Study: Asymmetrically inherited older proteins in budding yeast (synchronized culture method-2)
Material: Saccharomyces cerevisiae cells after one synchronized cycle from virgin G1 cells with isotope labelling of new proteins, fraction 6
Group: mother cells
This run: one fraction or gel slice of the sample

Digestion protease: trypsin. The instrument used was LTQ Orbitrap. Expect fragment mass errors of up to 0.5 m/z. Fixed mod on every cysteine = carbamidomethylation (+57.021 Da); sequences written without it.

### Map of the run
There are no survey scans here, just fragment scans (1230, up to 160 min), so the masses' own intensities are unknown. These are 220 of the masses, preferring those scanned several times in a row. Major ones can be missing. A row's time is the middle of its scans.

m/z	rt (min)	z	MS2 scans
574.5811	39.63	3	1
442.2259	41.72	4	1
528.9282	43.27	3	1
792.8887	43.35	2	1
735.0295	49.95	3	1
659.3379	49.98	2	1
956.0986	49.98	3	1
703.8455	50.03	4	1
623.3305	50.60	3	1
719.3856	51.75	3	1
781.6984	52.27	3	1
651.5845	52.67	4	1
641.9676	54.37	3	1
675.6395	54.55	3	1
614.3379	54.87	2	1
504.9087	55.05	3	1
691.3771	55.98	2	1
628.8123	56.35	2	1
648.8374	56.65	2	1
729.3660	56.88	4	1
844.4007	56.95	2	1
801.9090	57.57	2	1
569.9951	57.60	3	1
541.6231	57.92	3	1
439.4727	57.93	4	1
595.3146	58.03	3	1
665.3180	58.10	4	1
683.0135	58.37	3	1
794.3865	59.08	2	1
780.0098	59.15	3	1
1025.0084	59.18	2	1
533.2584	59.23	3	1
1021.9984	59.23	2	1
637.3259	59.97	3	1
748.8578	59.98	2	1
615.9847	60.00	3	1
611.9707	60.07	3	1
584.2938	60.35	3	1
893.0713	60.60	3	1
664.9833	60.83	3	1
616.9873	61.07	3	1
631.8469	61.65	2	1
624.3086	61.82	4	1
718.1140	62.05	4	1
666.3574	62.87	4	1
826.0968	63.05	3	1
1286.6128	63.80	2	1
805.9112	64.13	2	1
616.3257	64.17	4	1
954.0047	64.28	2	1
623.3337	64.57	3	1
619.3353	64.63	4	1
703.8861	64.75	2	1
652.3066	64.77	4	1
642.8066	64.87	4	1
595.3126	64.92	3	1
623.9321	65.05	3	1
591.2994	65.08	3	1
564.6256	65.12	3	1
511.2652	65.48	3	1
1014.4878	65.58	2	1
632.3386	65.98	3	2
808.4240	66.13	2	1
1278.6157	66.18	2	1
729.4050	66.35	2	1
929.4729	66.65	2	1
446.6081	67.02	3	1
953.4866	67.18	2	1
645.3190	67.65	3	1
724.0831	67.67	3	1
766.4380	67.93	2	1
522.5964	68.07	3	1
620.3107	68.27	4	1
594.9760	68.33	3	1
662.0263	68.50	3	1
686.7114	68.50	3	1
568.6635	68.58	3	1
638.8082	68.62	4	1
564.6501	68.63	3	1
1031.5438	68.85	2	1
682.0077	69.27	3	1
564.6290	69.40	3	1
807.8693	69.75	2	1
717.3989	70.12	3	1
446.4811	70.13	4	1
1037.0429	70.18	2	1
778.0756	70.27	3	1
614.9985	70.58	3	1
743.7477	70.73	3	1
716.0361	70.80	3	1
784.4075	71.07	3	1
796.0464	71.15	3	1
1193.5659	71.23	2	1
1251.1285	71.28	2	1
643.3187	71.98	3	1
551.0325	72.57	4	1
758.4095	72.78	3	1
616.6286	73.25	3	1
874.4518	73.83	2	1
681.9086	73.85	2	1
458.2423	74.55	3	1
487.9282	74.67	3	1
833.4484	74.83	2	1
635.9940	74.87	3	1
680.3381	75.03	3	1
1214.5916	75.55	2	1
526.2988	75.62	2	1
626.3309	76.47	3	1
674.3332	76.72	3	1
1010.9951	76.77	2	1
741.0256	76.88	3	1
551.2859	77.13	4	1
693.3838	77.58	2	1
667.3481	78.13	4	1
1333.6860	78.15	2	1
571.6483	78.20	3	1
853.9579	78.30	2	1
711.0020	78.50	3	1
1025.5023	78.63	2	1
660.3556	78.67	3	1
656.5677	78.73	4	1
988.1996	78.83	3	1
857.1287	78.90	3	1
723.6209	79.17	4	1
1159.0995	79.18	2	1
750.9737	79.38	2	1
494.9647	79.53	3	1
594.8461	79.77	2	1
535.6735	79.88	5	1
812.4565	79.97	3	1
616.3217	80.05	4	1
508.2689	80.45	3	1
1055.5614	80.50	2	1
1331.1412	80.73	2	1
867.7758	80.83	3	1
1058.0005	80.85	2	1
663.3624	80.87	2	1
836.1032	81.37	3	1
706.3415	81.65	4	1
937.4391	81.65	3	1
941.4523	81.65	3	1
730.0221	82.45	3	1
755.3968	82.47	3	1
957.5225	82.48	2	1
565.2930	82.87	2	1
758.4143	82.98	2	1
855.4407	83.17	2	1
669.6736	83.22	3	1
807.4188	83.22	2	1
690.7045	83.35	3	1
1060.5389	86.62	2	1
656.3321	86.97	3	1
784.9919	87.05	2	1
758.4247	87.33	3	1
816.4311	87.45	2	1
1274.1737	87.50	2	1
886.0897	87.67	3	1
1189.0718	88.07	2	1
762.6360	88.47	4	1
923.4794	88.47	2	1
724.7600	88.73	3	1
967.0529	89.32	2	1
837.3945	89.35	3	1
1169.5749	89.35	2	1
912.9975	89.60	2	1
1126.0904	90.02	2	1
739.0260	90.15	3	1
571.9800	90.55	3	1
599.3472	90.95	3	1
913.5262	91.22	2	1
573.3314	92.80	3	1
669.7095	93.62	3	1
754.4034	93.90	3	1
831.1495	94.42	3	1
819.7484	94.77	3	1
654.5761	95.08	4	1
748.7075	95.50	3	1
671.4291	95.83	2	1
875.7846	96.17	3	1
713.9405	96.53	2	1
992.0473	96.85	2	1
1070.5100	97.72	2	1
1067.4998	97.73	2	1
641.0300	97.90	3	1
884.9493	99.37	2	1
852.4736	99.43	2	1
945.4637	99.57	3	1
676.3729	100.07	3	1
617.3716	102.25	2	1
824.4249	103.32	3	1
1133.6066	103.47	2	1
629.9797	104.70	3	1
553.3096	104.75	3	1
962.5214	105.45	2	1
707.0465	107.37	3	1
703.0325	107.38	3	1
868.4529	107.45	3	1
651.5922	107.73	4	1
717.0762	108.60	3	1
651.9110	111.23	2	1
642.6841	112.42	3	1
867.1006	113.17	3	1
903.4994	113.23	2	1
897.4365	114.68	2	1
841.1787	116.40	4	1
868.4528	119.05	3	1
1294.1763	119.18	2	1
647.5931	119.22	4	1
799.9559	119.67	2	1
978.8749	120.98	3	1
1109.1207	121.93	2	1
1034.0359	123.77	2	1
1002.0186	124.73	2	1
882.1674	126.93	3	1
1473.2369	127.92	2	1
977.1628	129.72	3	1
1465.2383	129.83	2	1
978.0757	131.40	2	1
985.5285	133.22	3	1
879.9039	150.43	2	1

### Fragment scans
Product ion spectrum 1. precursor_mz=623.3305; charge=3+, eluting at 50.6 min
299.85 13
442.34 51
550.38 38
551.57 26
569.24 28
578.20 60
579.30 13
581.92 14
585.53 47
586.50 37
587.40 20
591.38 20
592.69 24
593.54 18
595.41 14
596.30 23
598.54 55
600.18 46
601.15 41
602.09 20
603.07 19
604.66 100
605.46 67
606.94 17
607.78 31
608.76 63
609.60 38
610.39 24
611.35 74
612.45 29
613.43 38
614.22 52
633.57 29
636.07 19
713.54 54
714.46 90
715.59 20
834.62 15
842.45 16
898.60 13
Assigned peaks: y4 at 442.34 | y6 at 598.54 | y6^2+ at 299.85 | y7 at 713.54 | y8 at 842.45 | y11^2+ at 578.20 | b5 at 585.53 | b8 at 898.60 | b11^2+ at 636.07 | y12-18^2+ at 633.57
Candidate: RISVEEPSKEDGVPPTK
Match probability: 0.90

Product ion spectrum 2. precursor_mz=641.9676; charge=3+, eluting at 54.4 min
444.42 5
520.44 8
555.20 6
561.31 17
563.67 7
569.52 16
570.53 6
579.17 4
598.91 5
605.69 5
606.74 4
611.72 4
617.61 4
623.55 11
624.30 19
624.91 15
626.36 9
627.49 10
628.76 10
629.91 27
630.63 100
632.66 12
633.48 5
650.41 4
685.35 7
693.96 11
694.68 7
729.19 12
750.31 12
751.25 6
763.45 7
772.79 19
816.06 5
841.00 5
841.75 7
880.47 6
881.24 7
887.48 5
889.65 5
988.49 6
Assigned peaks: y4 at 520.44 | y6 at 750.31 | y7 at 887.48 | y10^2+ at 628.76 | y11^2+ at 685.35 | y12^2+ at 729.19 | y13^2+ at 772.79 | y14^2+ at 841.00 | y14^3+ at 561.31 | b5 at 555.20 | b12-18^2+ at 693.96 | y6 13C at 751.25
Candidate: ENHSSIIQQHDDIMEK
Match probability: 0.99

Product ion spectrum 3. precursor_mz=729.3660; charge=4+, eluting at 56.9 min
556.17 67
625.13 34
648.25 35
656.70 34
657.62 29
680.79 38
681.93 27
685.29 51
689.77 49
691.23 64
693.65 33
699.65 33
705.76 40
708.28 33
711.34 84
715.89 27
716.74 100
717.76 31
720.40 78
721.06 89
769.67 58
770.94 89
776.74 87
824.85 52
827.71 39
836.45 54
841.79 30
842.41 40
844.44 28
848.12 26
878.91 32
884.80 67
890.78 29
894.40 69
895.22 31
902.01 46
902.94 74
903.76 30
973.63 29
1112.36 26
Assigned peaks: y7 at 844.44 | y8 at 973.63 | y13^2+ at 769.67 | y15^2+ at 902.01 | y18^3+ at 711.34 | b9 at 1112.36 | b15^2+ at 902.94 | b21^3+ at 848.12 | b22^3+ at 890.78 | b12-18^2+ at 715.89
Candidate: QRQELEEQAHQAQLDHEQQITQVK
Match probability: 0.90

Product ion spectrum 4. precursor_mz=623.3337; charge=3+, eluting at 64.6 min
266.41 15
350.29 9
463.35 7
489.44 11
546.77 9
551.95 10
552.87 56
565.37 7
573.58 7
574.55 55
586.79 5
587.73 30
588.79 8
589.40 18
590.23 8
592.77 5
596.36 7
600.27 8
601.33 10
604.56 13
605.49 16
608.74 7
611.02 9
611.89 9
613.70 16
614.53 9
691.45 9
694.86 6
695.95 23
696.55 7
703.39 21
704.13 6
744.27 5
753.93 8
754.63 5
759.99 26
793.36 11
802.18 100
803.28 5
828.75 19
Assigned peaks: y2 at 266.41 | y6 at 696.55 | y10^2+ at 589.40 | y12^2+ at 703.39 | y13^2+ at 759.99 | y14^2+ at 828.75 | y14^3+ at 552.87 | b3 at 350.29 | b6 at 691.45 | b10^2+ at 586.79 | b14^2+ at 802.18
Candidate: VIHIIDTNEHSEVDLK(+6)
Match probability: 0.99

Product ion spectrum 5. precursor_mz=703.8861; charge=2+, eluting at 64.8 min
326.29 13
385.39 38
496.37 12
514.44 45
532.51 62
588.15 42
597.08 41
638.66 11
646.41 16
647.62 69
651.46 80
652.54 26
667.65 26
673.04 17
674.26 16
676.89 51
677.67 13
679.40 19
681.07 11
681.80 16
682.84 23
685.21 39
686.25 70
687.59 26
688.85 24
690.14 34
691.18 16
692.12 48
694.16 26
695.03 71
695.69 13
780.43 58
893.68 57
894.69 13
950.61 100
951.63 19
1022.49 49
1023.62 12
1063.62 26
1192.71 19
Assigned peaks: y3 at 385.39 | y5 at 651.46 | y6 at 780.43 | y7 at 893.68 | y8 at 950.61 | y9 at 1063.62 | y9^2+ at 532.51 | y10 at 1192.71 | y10^2+ at 597.08 | y11^2+ at 647.62 | b9 at 1022.49 | y11-18^2+ at 638.66 | b3-18 at 326.29 | b5-18 or y4-18 at 496.37 | y4 or b5 at 514.44 | parent-18^2+ at 695.03 | y5 13C at 652.54 | y7 13C at 894.69 | y8 13C at 951.63 | b9 13C at 1023.62
Candidate: ITELGLEHEPLR
Match probability: 0.99

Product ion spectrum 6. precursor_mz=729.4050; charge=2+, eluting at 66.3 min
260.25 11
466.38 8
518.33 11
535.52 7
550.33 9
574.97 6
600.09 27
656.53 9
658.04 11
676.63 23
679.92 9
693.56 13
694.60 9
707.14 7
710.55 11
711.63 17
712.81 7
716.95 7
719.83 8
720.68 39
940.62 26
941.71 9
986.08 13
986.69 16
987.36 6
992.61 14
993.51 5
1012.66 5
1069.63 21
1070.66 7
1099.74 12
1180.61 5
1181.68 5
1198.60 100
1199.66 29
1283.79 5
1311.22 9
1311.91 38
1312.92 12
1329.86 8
Assigned peaks: y2 at 260.25 | y4 at 518.33 | y8 at 992.61 | y9^2+ at 574.97 | y11^2+ at 679.92 | b4 at 466.38 | b6 at 710.55 | b8 at 940.62 | b9 at 1069.63 | b10 at 1198.60 | b10^2+ at 600.09 | b11 at 1311.91 | b11^2+ at 656.53 | b6-17 at 693.56 | b10-18 at 1180.61 | b10-17 at 1181.68 | a11 at 1283.79 | parent-18^2+ at 720.68 | b8 13C at 941.71 | y8 13C at 993.51 | b9 13C at 1070.66 | b10 13C at 1199.66 | b11 13C at 1312.92
Candidate: VPLRPFTEEEIK
Match probability: 0.99

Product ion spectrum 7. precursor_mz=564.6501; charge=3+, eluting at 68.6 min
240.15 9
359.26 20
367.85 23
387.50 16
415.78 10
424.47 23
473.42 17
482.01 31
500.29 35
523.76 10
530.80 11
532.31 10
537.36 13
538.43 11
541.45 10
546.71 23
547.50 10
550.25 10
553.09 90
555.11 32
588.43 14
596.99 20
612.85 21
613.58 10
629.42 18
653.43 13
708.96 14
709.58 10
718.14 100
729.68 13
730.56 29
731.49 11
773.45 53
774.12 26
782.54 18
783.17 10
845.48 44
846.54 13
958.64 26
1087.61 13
Assigned peaks: y3 at 387.50 | y4 at 500.29 | y5 at 629.42 | y6 at 730.56 | y7 at 845.48 | y8 at 958.64 | y9 at 1087.61 | y10^2+ at 612.85 | y12^2+ at 718.14 | y13^2+ at 782.54 | b6^2+ at 367.85 | b7^2+ at 424.47 | b8^2+ at 482.01 | b9^2+ at 532.31 | b10^2+ at 596.99 | b11^2+ at 653.43 | y12-18^2+ at 708.96 | y13-18^2+ at 773.45 | b2-18 at 240.15 | y6 13C at 731.49 | y7 13C at 846.54
Candidate: KEPIHEIDTELVLR
Match probability: 0.99

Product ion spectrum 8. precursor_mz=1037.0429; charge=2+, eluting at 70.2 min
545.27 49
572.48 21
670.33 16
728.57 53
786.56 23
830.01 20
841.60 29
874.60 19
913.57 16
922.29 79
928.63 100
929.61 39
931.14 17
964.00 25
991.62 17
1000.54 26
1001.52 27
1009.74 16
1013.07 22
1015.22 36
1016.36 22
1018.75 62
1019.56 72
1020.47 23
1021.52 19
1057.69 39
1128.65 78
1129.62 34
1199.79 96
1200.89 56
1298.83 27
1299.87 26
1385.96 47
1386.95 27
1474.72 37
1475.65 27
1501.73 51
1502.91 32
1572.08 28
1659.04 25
Assigned peaks: y5 at 572.48 | y6 at 728.57 | y7 at 841.60 | y8 at 928.63 | y9 at 1057.69 | y10 at 1128.65 | y11 at 1199.79 | y12 at 1298.83 | y13 at 1385.96 | y15 at 1572.08 | y15^2+ at 786.56 | y16 at 1659.04 | y16^2+ at 830.01 | y18^2+ at 922.29 | b9 at 874.60 | b15 at 1501.73 | b19^2+ at 964.00 | b7-18 at 670.33 | y8 13C at 929.61 | y10 13C at 1129.62 | y11 13C at 1200.89 | y12 13C at 1299.87 | y13 13C at 1386.95 | b15 13C at 1502.91
Candidate: TEALSGESVAAESIRPNLTK
Match probability: 0.99

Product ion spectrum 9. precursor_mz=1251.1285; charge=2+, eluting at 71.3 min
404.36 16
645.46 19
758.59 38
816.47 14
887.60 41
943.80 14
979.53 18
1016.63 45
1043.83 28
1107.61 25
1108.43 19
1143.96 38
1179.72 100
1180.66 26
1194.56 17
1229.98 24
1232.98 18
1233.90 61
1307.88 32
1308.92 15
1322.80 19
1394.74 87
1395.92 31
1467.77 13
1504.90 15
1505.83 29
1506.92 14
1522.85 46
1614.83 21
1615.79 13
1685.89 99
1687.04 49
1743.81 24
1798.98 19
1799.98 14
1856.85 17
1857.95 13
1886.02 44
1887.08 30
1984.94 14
Assigned peaks: y4 at 404.36 | y6 at 645.46 | y7 at 758.59 | y8 at 887.60 | y9 at 1016.63 | y10 at 1179.72 | y11 at 1307.88 | y12 at 1394.74 | y13 at 1522.85 | y14 at 1685.89 | y15 at 1798.98 | y16 at 1886.02 | y16^2+ at 943.80 | y18^2+ at 1043.83 | y20^2+ at 1143.96 | b8 at 816.47 | b9 at 979.53 | b10 at 1107.61 | b11 at 1194.56 | b12 at 1322.80 | b14 at 1614.83 | b15 at 1743.81 | b16 at 1856.85 | b17 at 1984.94 | y13-18 at 1504.90 | y13-17 at 1505.83 | b13-18 at 1467.77 | b10 13C at 1108.43 | y10 13C at 1180.66 | y11 13C at 1308.92 | y12 13C at 1395.92 | y13-17 13C at 1506.92 | b14 13C at 1615.79 | y14 13C at 1687.04 | y15 13C at 1799.98 | b16 13C at 1857.95 | y16 13C at 1887.08
Candidate: SKAEAESLYQSKYEELQITAGR
Match probability: 0.99

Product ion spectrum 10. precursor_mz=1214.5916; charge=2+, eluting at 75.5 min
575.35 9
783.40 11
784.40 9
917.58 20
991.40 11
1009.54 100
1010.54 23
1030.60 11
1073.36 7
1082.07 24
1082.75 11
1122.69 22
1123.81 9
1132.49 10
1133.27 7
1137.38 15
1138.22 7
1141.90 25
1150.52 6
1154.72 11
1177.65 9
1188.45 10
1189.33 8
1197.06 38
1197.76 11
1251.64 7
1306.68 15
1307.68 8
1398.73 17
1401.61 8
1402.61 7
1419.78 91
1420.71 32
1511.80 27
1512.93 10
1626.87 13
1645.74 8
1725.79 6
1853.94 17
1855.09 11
Assigned peaks: y7 at 783.40 | y9 at 1009.54 | y10 at 1122.69 | y11 at 1251.64 | y12 at 1398.73 | y13 at 1511.80 | y14 at 1626.87 | y15 at 1725.79 | y16 at 1853.94 | y19^2+ at 1082.07 | b5 at 575.35 | b8 at 917.58 | b9 at 1030.60 | b10 at 1177.65 | b11 at 1306.68 | b12 at 1419.78 | b14 at 1645.74 | y19-18^2+ at 1073.36 | b12-18 at 1401.61 | y9 13C at 1010.54 | y10 13C at 1123.81 | b11 13C at 1307.68 | b12-18 13C at 1402.61 | b12 13C at 1420.71 | y13 13C at 1512.93 | y16 13C at 1855.09
Candidate: HQHGDKVDIFEIPETGEYSVK
Match probability: 0.99

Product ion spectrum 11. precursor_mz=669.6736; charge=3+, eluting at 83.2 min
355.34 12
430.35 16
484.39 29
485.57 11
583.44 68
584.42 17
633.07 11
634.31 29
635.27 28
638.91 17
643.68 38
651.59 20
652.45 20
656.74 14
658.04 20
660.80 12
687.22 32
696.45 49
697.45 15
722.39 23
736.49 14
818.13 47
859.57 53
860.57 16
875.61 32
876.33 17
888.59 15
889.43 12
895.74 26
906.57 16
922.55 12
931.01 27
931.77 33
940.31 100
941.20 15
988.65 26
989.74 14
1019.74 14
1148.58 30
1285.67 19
Assigned peaks: y3 at 355.34 | y4 at 484.39 | y5 at 583.44 | y6 at 696.45 | y7 at 859.57 | y7^2+ at 430.35 | y8 at 988.65 | y11 at 1285.67 | y11^2+ at 643.68 | y12^2+ at 687.22 | y13^2+ at 736.49 | y14^2+ at 818.13 | y15^2+ at 875.61 | y16^2+ at 940.31 | b6 at 722.39 | b8 at 906.57 | b9 at 1019.74 | b10 at 1148.58 | b11^2+ at 656.74 | b15^2+ at 895.74 | b16^2+ or y16-18^2+ at 931.01 | y4 13C at 485.57 | y5 13C at 584.42 | y6 13C at 697.45 | y7 13C at 860.57 | y8 13C at 989.74
Candidate: KEDYVSPSLEYLVEHAK
Match probability: 0.99

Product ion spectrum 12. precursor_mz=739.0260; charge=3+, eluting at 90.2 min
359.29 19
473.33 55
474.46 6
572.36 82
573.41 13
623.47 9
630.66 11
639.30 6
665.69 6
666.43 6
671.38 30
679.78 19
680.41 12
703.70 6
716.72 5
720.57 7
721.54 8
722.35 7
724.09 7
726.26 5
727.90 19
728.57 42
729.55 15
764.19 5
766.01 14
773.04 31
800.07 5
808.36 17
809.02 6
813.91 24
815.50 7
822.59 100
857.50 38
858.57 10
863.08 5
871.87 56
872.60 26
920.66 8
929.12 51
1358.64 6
Assigned peaks: y3 at 359.29 | y4 at 473.33 | y5 at 572.36 | y6 at 671.38 | y7 at 728.57 | y8 at 857.50 | y13^2+ at 724.09 | b10^2+ at 630.66 | b11 at 1358.64 | b11^2+ at 679.78 | b13^2+ at 773.04 | b14^2+ at 822.59 | b15^2+ at 871.87 | b16^2+ at 929.12 | b15-18^2+ at 863.08 | y4 13C at 474.46 | y5 13C at 573.41 | y7 13C at 729.55 | y8 13C at 858.57
Candidate: ICNHPFVFDEVEGVVNPSR
Match probability: 0.90

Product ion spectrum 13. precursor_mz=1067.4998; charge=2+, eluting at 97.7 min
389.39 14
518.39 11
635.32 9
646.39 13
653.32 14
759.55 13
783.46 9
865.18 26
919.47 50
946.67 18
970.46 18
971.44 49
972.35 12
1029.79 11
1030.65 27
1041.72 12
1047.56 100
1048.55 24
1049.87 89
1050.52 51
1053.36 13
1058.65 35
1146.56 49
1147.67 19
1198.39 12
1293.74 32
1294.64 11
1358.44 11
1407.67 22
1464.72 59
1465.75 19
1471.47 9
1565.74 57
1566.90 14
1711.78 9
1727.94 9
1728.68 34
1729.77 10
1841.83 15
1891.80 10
Assigned peaks: y3 at 389.39 | y4 at 518.39 | y5 at 646.39 | y6 at 759.55 | y7 at 919.47 | y8 at 1047.56 | y9 at 1146.56 | y10 at 1293.74 | y11 at 1407.67 | y12 at 1464.72 | y13 at 1565.74 | y13^2+ at 783.46 | y14 at 1728.68 | y14^2+ at 865.18 | y15 at 1891.80 | y15^2+ at 946.67 | y14-17 at 1711.78 | b5-17 at 653.32 | b8-18 at 970.46 | b8-17 at 971.44 | b15-17 at 1841.83 | parent-18^2+ at 1058.65 | b8-17 13C at 972.35 | y8 13C at 1048.55 | y9 13C at 1147.67 | y10 13C at 1294.64 | y12 13C at 1465.75 | y13 13C at 1566.90 | y14 13C at 1729.77
Candidate: QNYYTGNFVQCLQEIEK
Match probability: 0.99

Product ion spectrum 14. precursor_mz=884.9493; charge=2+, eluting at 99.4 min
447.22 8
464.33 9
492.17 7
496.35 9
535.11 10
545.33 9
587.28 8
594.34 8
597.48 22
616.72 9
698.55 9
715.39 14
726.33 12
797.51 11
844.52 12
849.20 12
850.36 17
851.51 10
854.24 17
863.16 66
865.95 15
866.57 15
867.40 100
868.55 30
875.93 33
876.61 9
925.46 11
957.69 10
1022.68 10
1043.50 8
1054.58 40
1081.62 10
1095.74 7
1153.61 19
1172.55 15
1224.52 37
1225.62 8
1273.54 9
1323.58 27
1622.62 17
Assigned peaks: y3 at 496.35 | y4 at 597.48 | y5 at 726.33 | y6 at 797.51 | y7 at 925.46 | y8 at 1054.58 | y9 at 1153.61 | y10 at 1224.52 | y11 at 1323.58 | b5 at 545.33 | b7 at 715.39 | b8 at 844.52 | b10 at 1043.50 | b11 at 1172.55 | b12 at 1273.54 | b14 at 1622.62 | parent-18^2+ at 875.93 | y10 13C at 1225.62
Candidate: QFAVVAVEQAETYWK
Match probability: 0.99

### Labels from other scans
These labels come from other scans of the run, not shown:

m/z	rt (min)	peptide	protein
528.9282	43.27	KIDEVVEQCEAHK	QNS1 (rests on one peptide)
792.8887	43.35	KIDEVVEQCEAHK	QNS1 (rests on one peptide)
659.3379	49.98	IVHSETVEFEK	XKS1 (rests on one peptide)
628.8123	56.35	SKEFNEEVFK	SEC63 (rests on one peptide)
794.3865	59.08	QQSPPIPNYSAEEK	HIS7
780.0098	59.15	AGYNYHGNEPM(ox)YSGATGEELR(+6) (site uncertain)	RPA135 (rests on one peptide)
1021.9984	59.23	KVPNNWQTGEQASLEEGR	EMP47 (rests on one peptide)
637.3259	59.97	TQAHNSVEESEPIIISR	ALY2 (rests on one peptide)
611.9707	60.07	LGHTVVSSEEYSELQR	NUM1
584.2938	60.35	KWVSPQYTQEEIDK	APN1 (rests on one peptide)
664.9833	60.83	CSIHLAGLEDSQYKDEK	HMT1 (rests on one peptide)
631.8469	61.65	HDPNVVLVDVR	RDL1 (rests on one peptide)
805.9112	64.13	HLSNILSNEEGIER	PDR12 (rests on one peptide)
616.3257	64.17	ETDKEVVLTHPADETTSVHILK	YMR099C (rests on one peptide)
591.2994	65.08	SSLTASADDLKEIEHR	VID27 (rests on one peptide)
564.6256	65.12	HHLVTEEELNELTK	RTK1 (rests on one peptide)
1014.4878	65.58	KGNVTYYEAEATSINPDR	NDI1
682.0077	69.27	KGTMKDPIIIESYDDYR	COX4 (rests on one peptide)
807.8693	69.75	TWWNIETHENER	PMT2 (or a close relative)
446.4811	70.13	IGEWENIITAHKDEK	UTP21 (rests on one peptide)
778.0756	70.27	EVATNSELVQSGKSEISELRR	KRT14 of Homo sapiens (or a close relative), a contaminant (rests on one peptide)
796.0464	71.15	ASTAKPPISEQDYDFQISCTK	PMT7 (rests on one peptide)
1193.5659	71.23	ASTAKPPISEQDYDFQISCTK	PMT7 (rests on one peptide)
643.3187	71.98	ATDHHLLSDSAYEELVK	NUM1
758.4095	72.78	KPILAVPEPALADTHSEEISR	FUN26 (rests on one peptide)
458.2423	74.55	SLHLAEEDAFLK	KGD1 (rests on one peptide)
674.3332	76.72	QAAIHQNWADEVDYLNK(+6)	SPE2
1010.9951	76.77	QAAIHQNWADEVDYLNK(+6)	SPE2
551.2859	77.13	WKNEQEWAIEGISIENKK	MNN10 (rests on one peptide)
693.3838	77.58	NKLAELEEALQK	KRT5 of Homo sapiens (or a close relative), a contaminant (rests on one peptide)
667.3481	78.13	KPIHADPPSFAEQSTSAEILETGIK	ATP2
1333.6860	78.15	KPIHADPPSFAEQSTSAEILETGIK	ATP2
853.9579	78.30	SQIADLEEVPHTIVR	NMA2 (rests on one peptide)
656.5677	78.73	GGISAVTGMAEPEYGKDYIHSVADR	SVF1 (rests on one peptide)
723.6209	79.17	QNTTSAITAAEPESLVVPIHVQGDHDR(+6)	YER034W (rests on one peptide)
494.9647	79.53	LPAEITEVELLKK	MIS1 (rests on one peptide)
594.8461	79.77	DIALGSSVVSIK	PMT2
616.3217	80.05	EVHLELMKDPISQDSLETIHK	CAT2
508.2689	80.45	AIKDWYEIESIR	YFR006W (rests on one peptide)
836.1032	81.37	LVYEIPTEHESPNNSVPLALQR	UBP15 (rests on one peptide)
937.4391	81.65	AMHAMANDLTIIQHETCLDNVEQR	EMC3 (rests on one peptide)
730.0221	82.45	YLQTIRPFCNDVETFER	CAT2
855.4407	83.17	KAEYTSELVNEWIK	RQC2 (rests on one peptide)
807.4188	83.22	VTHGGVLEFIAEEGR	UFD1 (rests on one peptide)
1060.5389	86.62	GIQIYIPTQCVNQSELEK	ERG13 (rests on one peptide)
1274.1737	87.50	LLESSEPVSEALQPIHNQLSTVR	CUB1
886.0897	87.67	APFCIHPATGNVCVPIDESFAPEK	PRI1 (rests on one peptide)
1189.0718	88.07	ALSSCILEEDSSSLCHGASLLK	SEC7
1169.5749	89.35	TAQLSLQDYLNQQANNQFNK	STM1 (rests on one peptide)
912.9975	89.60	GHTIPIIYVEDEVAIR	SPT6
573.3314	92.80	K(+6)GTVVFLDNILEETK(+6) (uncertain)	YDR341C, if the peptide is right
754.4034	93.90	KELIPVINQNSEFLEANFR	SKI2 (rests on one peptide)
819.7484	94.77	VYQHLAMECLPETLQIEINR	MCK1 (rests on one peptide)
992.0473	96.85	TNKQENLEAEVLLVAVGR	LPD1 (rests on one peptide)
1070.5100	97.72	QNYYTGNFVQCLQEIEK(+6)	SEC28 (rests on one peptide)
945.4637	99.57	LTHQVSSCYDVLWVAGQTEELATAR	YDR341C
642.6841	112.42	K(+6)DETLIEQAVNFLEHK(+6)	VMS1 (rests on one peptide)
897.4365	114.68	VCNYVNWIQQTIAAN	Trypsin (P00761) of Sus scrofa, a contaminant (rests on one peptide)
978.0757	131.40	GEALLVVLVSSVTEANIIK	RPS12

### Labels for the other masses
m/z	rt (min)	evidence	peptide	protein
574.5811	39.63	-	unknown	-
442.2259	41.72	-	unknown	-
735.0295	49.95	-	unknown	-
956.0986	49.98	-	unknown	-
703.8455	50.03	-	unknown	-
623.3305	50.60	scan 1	RISVEEPSKEDGVPPTK	NOP1
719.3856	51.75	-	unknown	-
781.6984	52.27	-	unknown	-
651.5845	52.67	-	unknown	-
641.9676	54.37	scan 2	ENHSSIIQQHDDIMEK	MLP1
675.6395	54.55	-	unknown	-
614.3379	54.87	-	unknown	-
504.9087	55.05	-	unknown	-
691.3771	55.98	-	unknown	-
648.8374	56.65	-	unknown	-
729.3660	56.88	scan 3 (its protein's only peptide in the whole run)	QRQELEEQAHQAQLDHEQQITQVK	YGR130C (rests on one peptide)
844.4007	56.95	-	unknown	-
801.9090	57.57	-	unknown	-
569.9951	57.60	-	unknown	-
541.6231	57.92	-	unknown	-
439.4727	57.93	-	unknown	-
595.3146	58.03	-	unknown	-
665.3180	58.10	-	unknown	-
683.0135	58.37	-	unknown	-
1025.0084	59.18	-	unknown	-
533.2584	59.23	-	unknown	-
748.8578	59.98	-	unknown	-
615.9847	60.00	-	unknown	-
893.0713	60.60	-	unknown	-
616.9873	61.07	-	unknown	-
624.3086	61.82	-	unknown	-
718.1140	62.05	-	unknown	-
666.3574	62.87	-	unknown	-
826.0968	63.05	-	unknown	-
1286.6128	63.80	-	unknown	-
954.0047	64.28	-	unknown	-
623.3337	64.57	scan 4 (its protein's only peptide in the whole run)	VIHIIDTNEHSEVDLK(+6)	EKI1 (rests on one peptide)
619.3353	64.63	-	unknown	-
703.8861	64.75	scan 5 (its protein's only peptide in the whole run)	ITELGLEHEPLR	YDL124W (rests on one peptide)
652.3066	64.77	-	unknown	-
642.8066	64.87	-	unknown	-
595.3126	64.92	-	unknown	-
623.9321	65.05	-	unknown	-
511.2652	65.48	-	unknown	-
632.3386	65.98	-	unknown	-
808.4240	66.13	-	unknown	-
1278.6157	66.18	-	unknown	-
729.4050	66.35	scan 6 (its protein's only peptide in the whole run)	VPLRPFTEEEIK	YMR027W (rests on one peptide)
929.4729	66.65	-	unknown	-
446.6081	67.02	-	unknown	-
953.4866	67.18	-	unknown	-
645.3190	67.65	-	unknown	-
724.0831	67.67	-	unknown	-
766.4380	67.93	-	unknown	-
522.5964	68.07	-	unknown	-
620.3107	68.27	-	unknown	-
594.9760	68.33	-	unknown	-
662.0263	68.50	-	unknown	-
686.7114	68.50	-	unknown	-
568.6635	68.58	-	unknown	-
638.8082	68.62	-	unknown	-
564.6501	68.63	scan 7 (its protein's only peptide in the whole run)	KEPIHEIDTELVLR	RAD27 (rests on one peptide)
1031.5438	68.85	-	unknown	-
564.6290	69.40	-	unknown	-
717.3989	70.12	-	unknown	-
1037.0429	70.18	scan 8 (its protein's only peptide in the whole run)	TEALSGESVAAESIRPNLTK	CDC11 (rests on one peptide)
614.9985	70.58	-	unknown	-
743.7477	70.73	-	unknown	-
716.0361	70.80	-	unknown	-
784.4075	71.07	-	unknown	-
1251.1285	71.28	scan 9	SKAEAESLYQSKYEELQITAGR	KRT1 of Homo sapiens (or a close relative), a contaminant
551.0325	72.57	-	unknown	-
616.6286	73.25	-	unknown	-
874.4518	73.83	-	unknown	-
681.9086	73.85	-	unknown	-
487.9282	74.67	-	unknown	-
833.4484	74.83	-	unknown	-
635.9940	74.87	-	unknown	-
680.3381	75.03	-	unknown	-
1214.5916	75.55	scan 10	HQHGDKVDIFEIPETGEYSVK	FAS2
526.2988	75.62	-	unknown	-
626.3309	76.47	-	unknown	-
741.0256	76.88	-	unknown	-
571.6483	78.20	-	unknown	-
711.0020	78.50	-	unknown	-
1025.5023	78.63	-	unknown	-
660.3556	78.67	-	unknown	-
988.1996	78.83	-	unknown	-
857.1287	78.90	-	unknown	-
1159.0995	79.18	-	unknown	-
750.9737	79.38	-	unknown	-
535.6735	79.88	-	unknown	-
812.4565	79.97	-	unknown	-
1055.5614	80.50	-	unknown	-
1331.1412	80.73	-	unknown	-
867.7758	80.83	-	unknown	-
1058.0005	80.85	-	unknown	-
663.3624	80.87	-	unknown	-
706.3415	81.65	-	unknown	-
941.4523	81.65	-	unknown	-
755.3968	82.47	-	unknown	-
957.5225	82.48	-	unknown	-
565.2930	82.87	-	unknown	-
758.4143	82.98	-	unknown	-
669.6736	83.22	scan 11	KEDYVSPSLEYLVEHAK	NUM1
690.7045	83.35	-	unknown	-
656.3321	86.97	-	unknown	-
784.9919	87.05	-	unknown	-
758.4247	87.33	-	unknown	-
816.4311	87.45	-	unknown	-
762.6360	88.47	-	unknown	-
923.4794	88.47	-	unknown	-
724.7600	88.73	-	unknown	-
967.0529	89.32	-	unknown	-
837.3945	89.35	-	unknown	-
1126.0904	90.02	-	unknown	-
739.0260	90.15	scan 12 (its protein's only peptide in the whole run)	ICNHPFVFDEVEGVVNPSR	STH1 (rests on one peptide)
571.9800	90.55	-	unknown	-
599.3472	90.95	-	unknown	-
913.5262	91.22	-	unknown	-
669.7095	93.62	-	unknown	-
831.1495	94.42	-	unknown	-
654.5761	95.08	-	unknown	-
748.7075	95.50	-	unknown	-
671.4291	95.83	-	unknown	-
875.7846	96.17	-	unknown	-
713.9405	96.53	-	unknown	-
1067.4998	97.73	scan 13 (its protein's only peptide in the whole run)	QNYYTGNFVQCLQEIEK	SEC28 (rests on one peptide)
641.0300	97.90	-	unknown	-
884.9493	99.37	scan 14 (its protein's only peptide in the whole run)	QFAVVAVEQAETYWK	YPL225W (rests on one peptide)
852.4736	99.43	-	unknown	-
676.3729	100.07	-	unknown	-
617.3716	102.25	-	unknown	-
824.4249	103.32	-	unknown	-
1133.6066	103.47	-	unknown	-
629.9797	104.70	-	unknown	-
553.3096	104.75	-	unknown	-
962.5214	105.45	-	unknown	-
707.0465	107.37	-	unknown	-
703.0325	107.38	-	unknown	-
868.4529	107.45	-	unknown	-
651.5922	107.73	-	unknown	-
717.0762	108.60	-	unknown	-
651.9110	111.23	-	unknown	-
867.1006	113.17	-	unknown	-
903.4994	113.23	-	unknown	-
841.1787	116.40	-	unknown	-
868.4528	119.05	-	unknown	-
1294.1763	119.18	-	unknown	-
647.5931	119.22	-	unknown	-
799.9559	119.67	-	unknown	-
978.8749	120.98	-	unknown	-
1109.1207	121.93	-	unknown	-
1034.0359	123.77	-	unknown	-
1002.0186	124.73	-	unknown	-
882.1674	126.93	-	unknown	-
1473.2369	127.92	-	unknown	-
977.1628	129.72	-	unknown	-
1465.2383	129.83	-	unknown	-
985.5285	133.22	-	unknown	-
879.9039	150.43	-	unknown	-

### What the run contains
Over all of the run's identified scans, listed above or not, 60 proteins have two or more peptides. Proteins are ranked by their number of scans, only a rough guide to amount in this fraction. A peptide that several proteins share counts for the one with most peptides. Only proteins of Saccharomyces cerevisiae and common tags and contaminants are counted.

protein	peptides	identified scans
Elongation factor 1-alpha (TEF1, P02994)	5	61
Glyceraldehyde-3-phosphate dehydrogenase 3 (TDH3, P00359)	4	57
Phosphoglycerate kinase (PGK1, P00560)	3	32
Keratin, type I cytoskeletal 9 (KRT9, P35527, Homo sapiens), a common contaminant	4	12
Small ribosomal subunit protein uS8A (RPS22A, P0C0W1) (or a close relative)	2	10
Elongation factor 3A (YEF3, P16521)	5	9
Elongation factor 2 (EFT1, P32324)	6	8
Glyceraldehyde-3-phosphate dehydrogenase 1 (TDH1, P00360)	2	8
Pyruvate decarboxylase isozyme 1 (PDC1, P06169)	4	6
Small ribosomal subunit protein eS1B (RPS1B, P23248)	3	6
Alcohol dehydrogenase 1 (ADH1, P00330)	3	6
Adenosylhomocysteinase (SAH1, P39954)	3	6
Keratin, type II cytoskeletal 2 epidermal (KRT2, P35908, Homo sapiens), a common contaminant	3	6
Nuclear migration protein NUM1 (NUM1, Q00402)	5	5
Fatty acid synthase subunit alpha (FAS2, P19097)	3	5
Isocitrate dehydrogenase [NADP], mitochondrial (IDP1, P21954)	2	5
Fimbrin (SAC6, P32599)	3	4
Heat shock protein homolog SSE1 (SSE1, P32589)	3	4
Magnesium-activated aldehyde dehydrogenase, cytosolic (ALD6, P54115)	3	4
Heat shock protein 60, mitochondrial (HSP60, P19882)	2	4
Plasma membrane ATPase 1 (PMA1, P05030)	2	4
Arginine--tRNA ligase, cytoplasmic (YDR341C, Q05506)	2	4
Hexokinase-1 (HXK1, P04806)	2	4
rRNA 2'-O-methyltransferase fibrillarin (NOP1, P15646)	2	4
ATP synthase subunit beta, mitochondrial (ATP2, P00830)	2	4
Small ribosomal subunit protein eS12 (RPS12, P48589)	2	3
Succinate--CoA ligase [ADP-forming] subunit beta, mitochondrial (LSC2, P53312)	2	3
ATP phosphoribosyltransferase (HIS1, P00498)	2	3
5'-3' exoribonuclease 1 (XRN1, P22147)	2	3
GPI transamidase component GAA1 (GAA1, P39012)	2	3
Triosephosphate isomerase (TPI1, P00942)	2	3
Cu(2+) suppressing and bleomycin sensitive protein 1 (CUB1, Q08977)	2	3
Carnitine O-acetyltransferase, mitochondrial (CAT2, P32796)	2	3
Homoserine dehydrogenase (HOM6, P31116)	2	3
Rotenone-insensitive NADH-ubiquinone oxidoreductase, mitochondrial (NDI1, P32340)	2	3
Transcription elongation factor SPT6 (SPT6, P23615)	2	3
Cystathionine gamma-lyase (CYS3, P31373)	2	3
S-adenosylmethionine decarboxylase proenzyme (SPE2, P21182)	2	3
Large ribosomal subunit protein uL10 (RPP0, P05317)	2	3
Keratin, type II cytoskeletal 1 (KRT1, P04264, Homo sapiens), a common contaminant	2	3
Ribosome-associated molecular chaperone SSB2 (SSB2, P40150) (or a close relative)	2	2
4-aminobutyrate aminotransferase (UGA1, P17649)	2	2
eIF-2-alpha kinase activator GCN1 (GCN1, P33892)	2	2
Glycine dehydrogenase (decarboxylating), mitochondrial (GCV2, P49095)	2	2
Dolichyl-phosphate-mannose--protein mannosyltransferase 2 (PMT2, P31382)	2	2
Aspartate aminotransferase, cytoplasmic (AAT2, P23542)	2	2
Imidazole glycerol phosphate synthase hisHF (HIS7, P33734)	2	2
C-1-tetrahydrofolate synthase, cytoplasmic (ADE3, P07245)	2	2
cAMP-dependent protein kinase regulatory subunit (BCY1, P07278)	2	2
Enolase 2 (ENO2, P00925) (or a close relative)	2	2
Dihydroxy-acid dehydratase, mitochondrial (ILV3, P39522)	2	2
Large ribosomal subunit protein uL11A (RPL12A, P0CX53)	2	2
Large ribosomal subunit protein uL3 (RPL3, P14126)	2	2
Alanine--tRNA ligase, mitochondrial (ALA1, P40825)	2	2
H/ACA ribonucleoprotein complex subunit CBF5 (CBF5, P33322)	2	2
Eukaryotic initiation factor 4F subunit p130 (TIF4632, P39936)	2	2
Large ribosomal subunit protein uL14A (RPL23A, P0CX41)	2	2
Nuclear fusion protein BIK1 (BIK1, P11709)	2	2
Protein MLP1 (MLP1, Q02455)	2	2
ADP-ribosylation factor guanine nucleotide-exchange factor SEC7 (SEC7, P11075)	2	2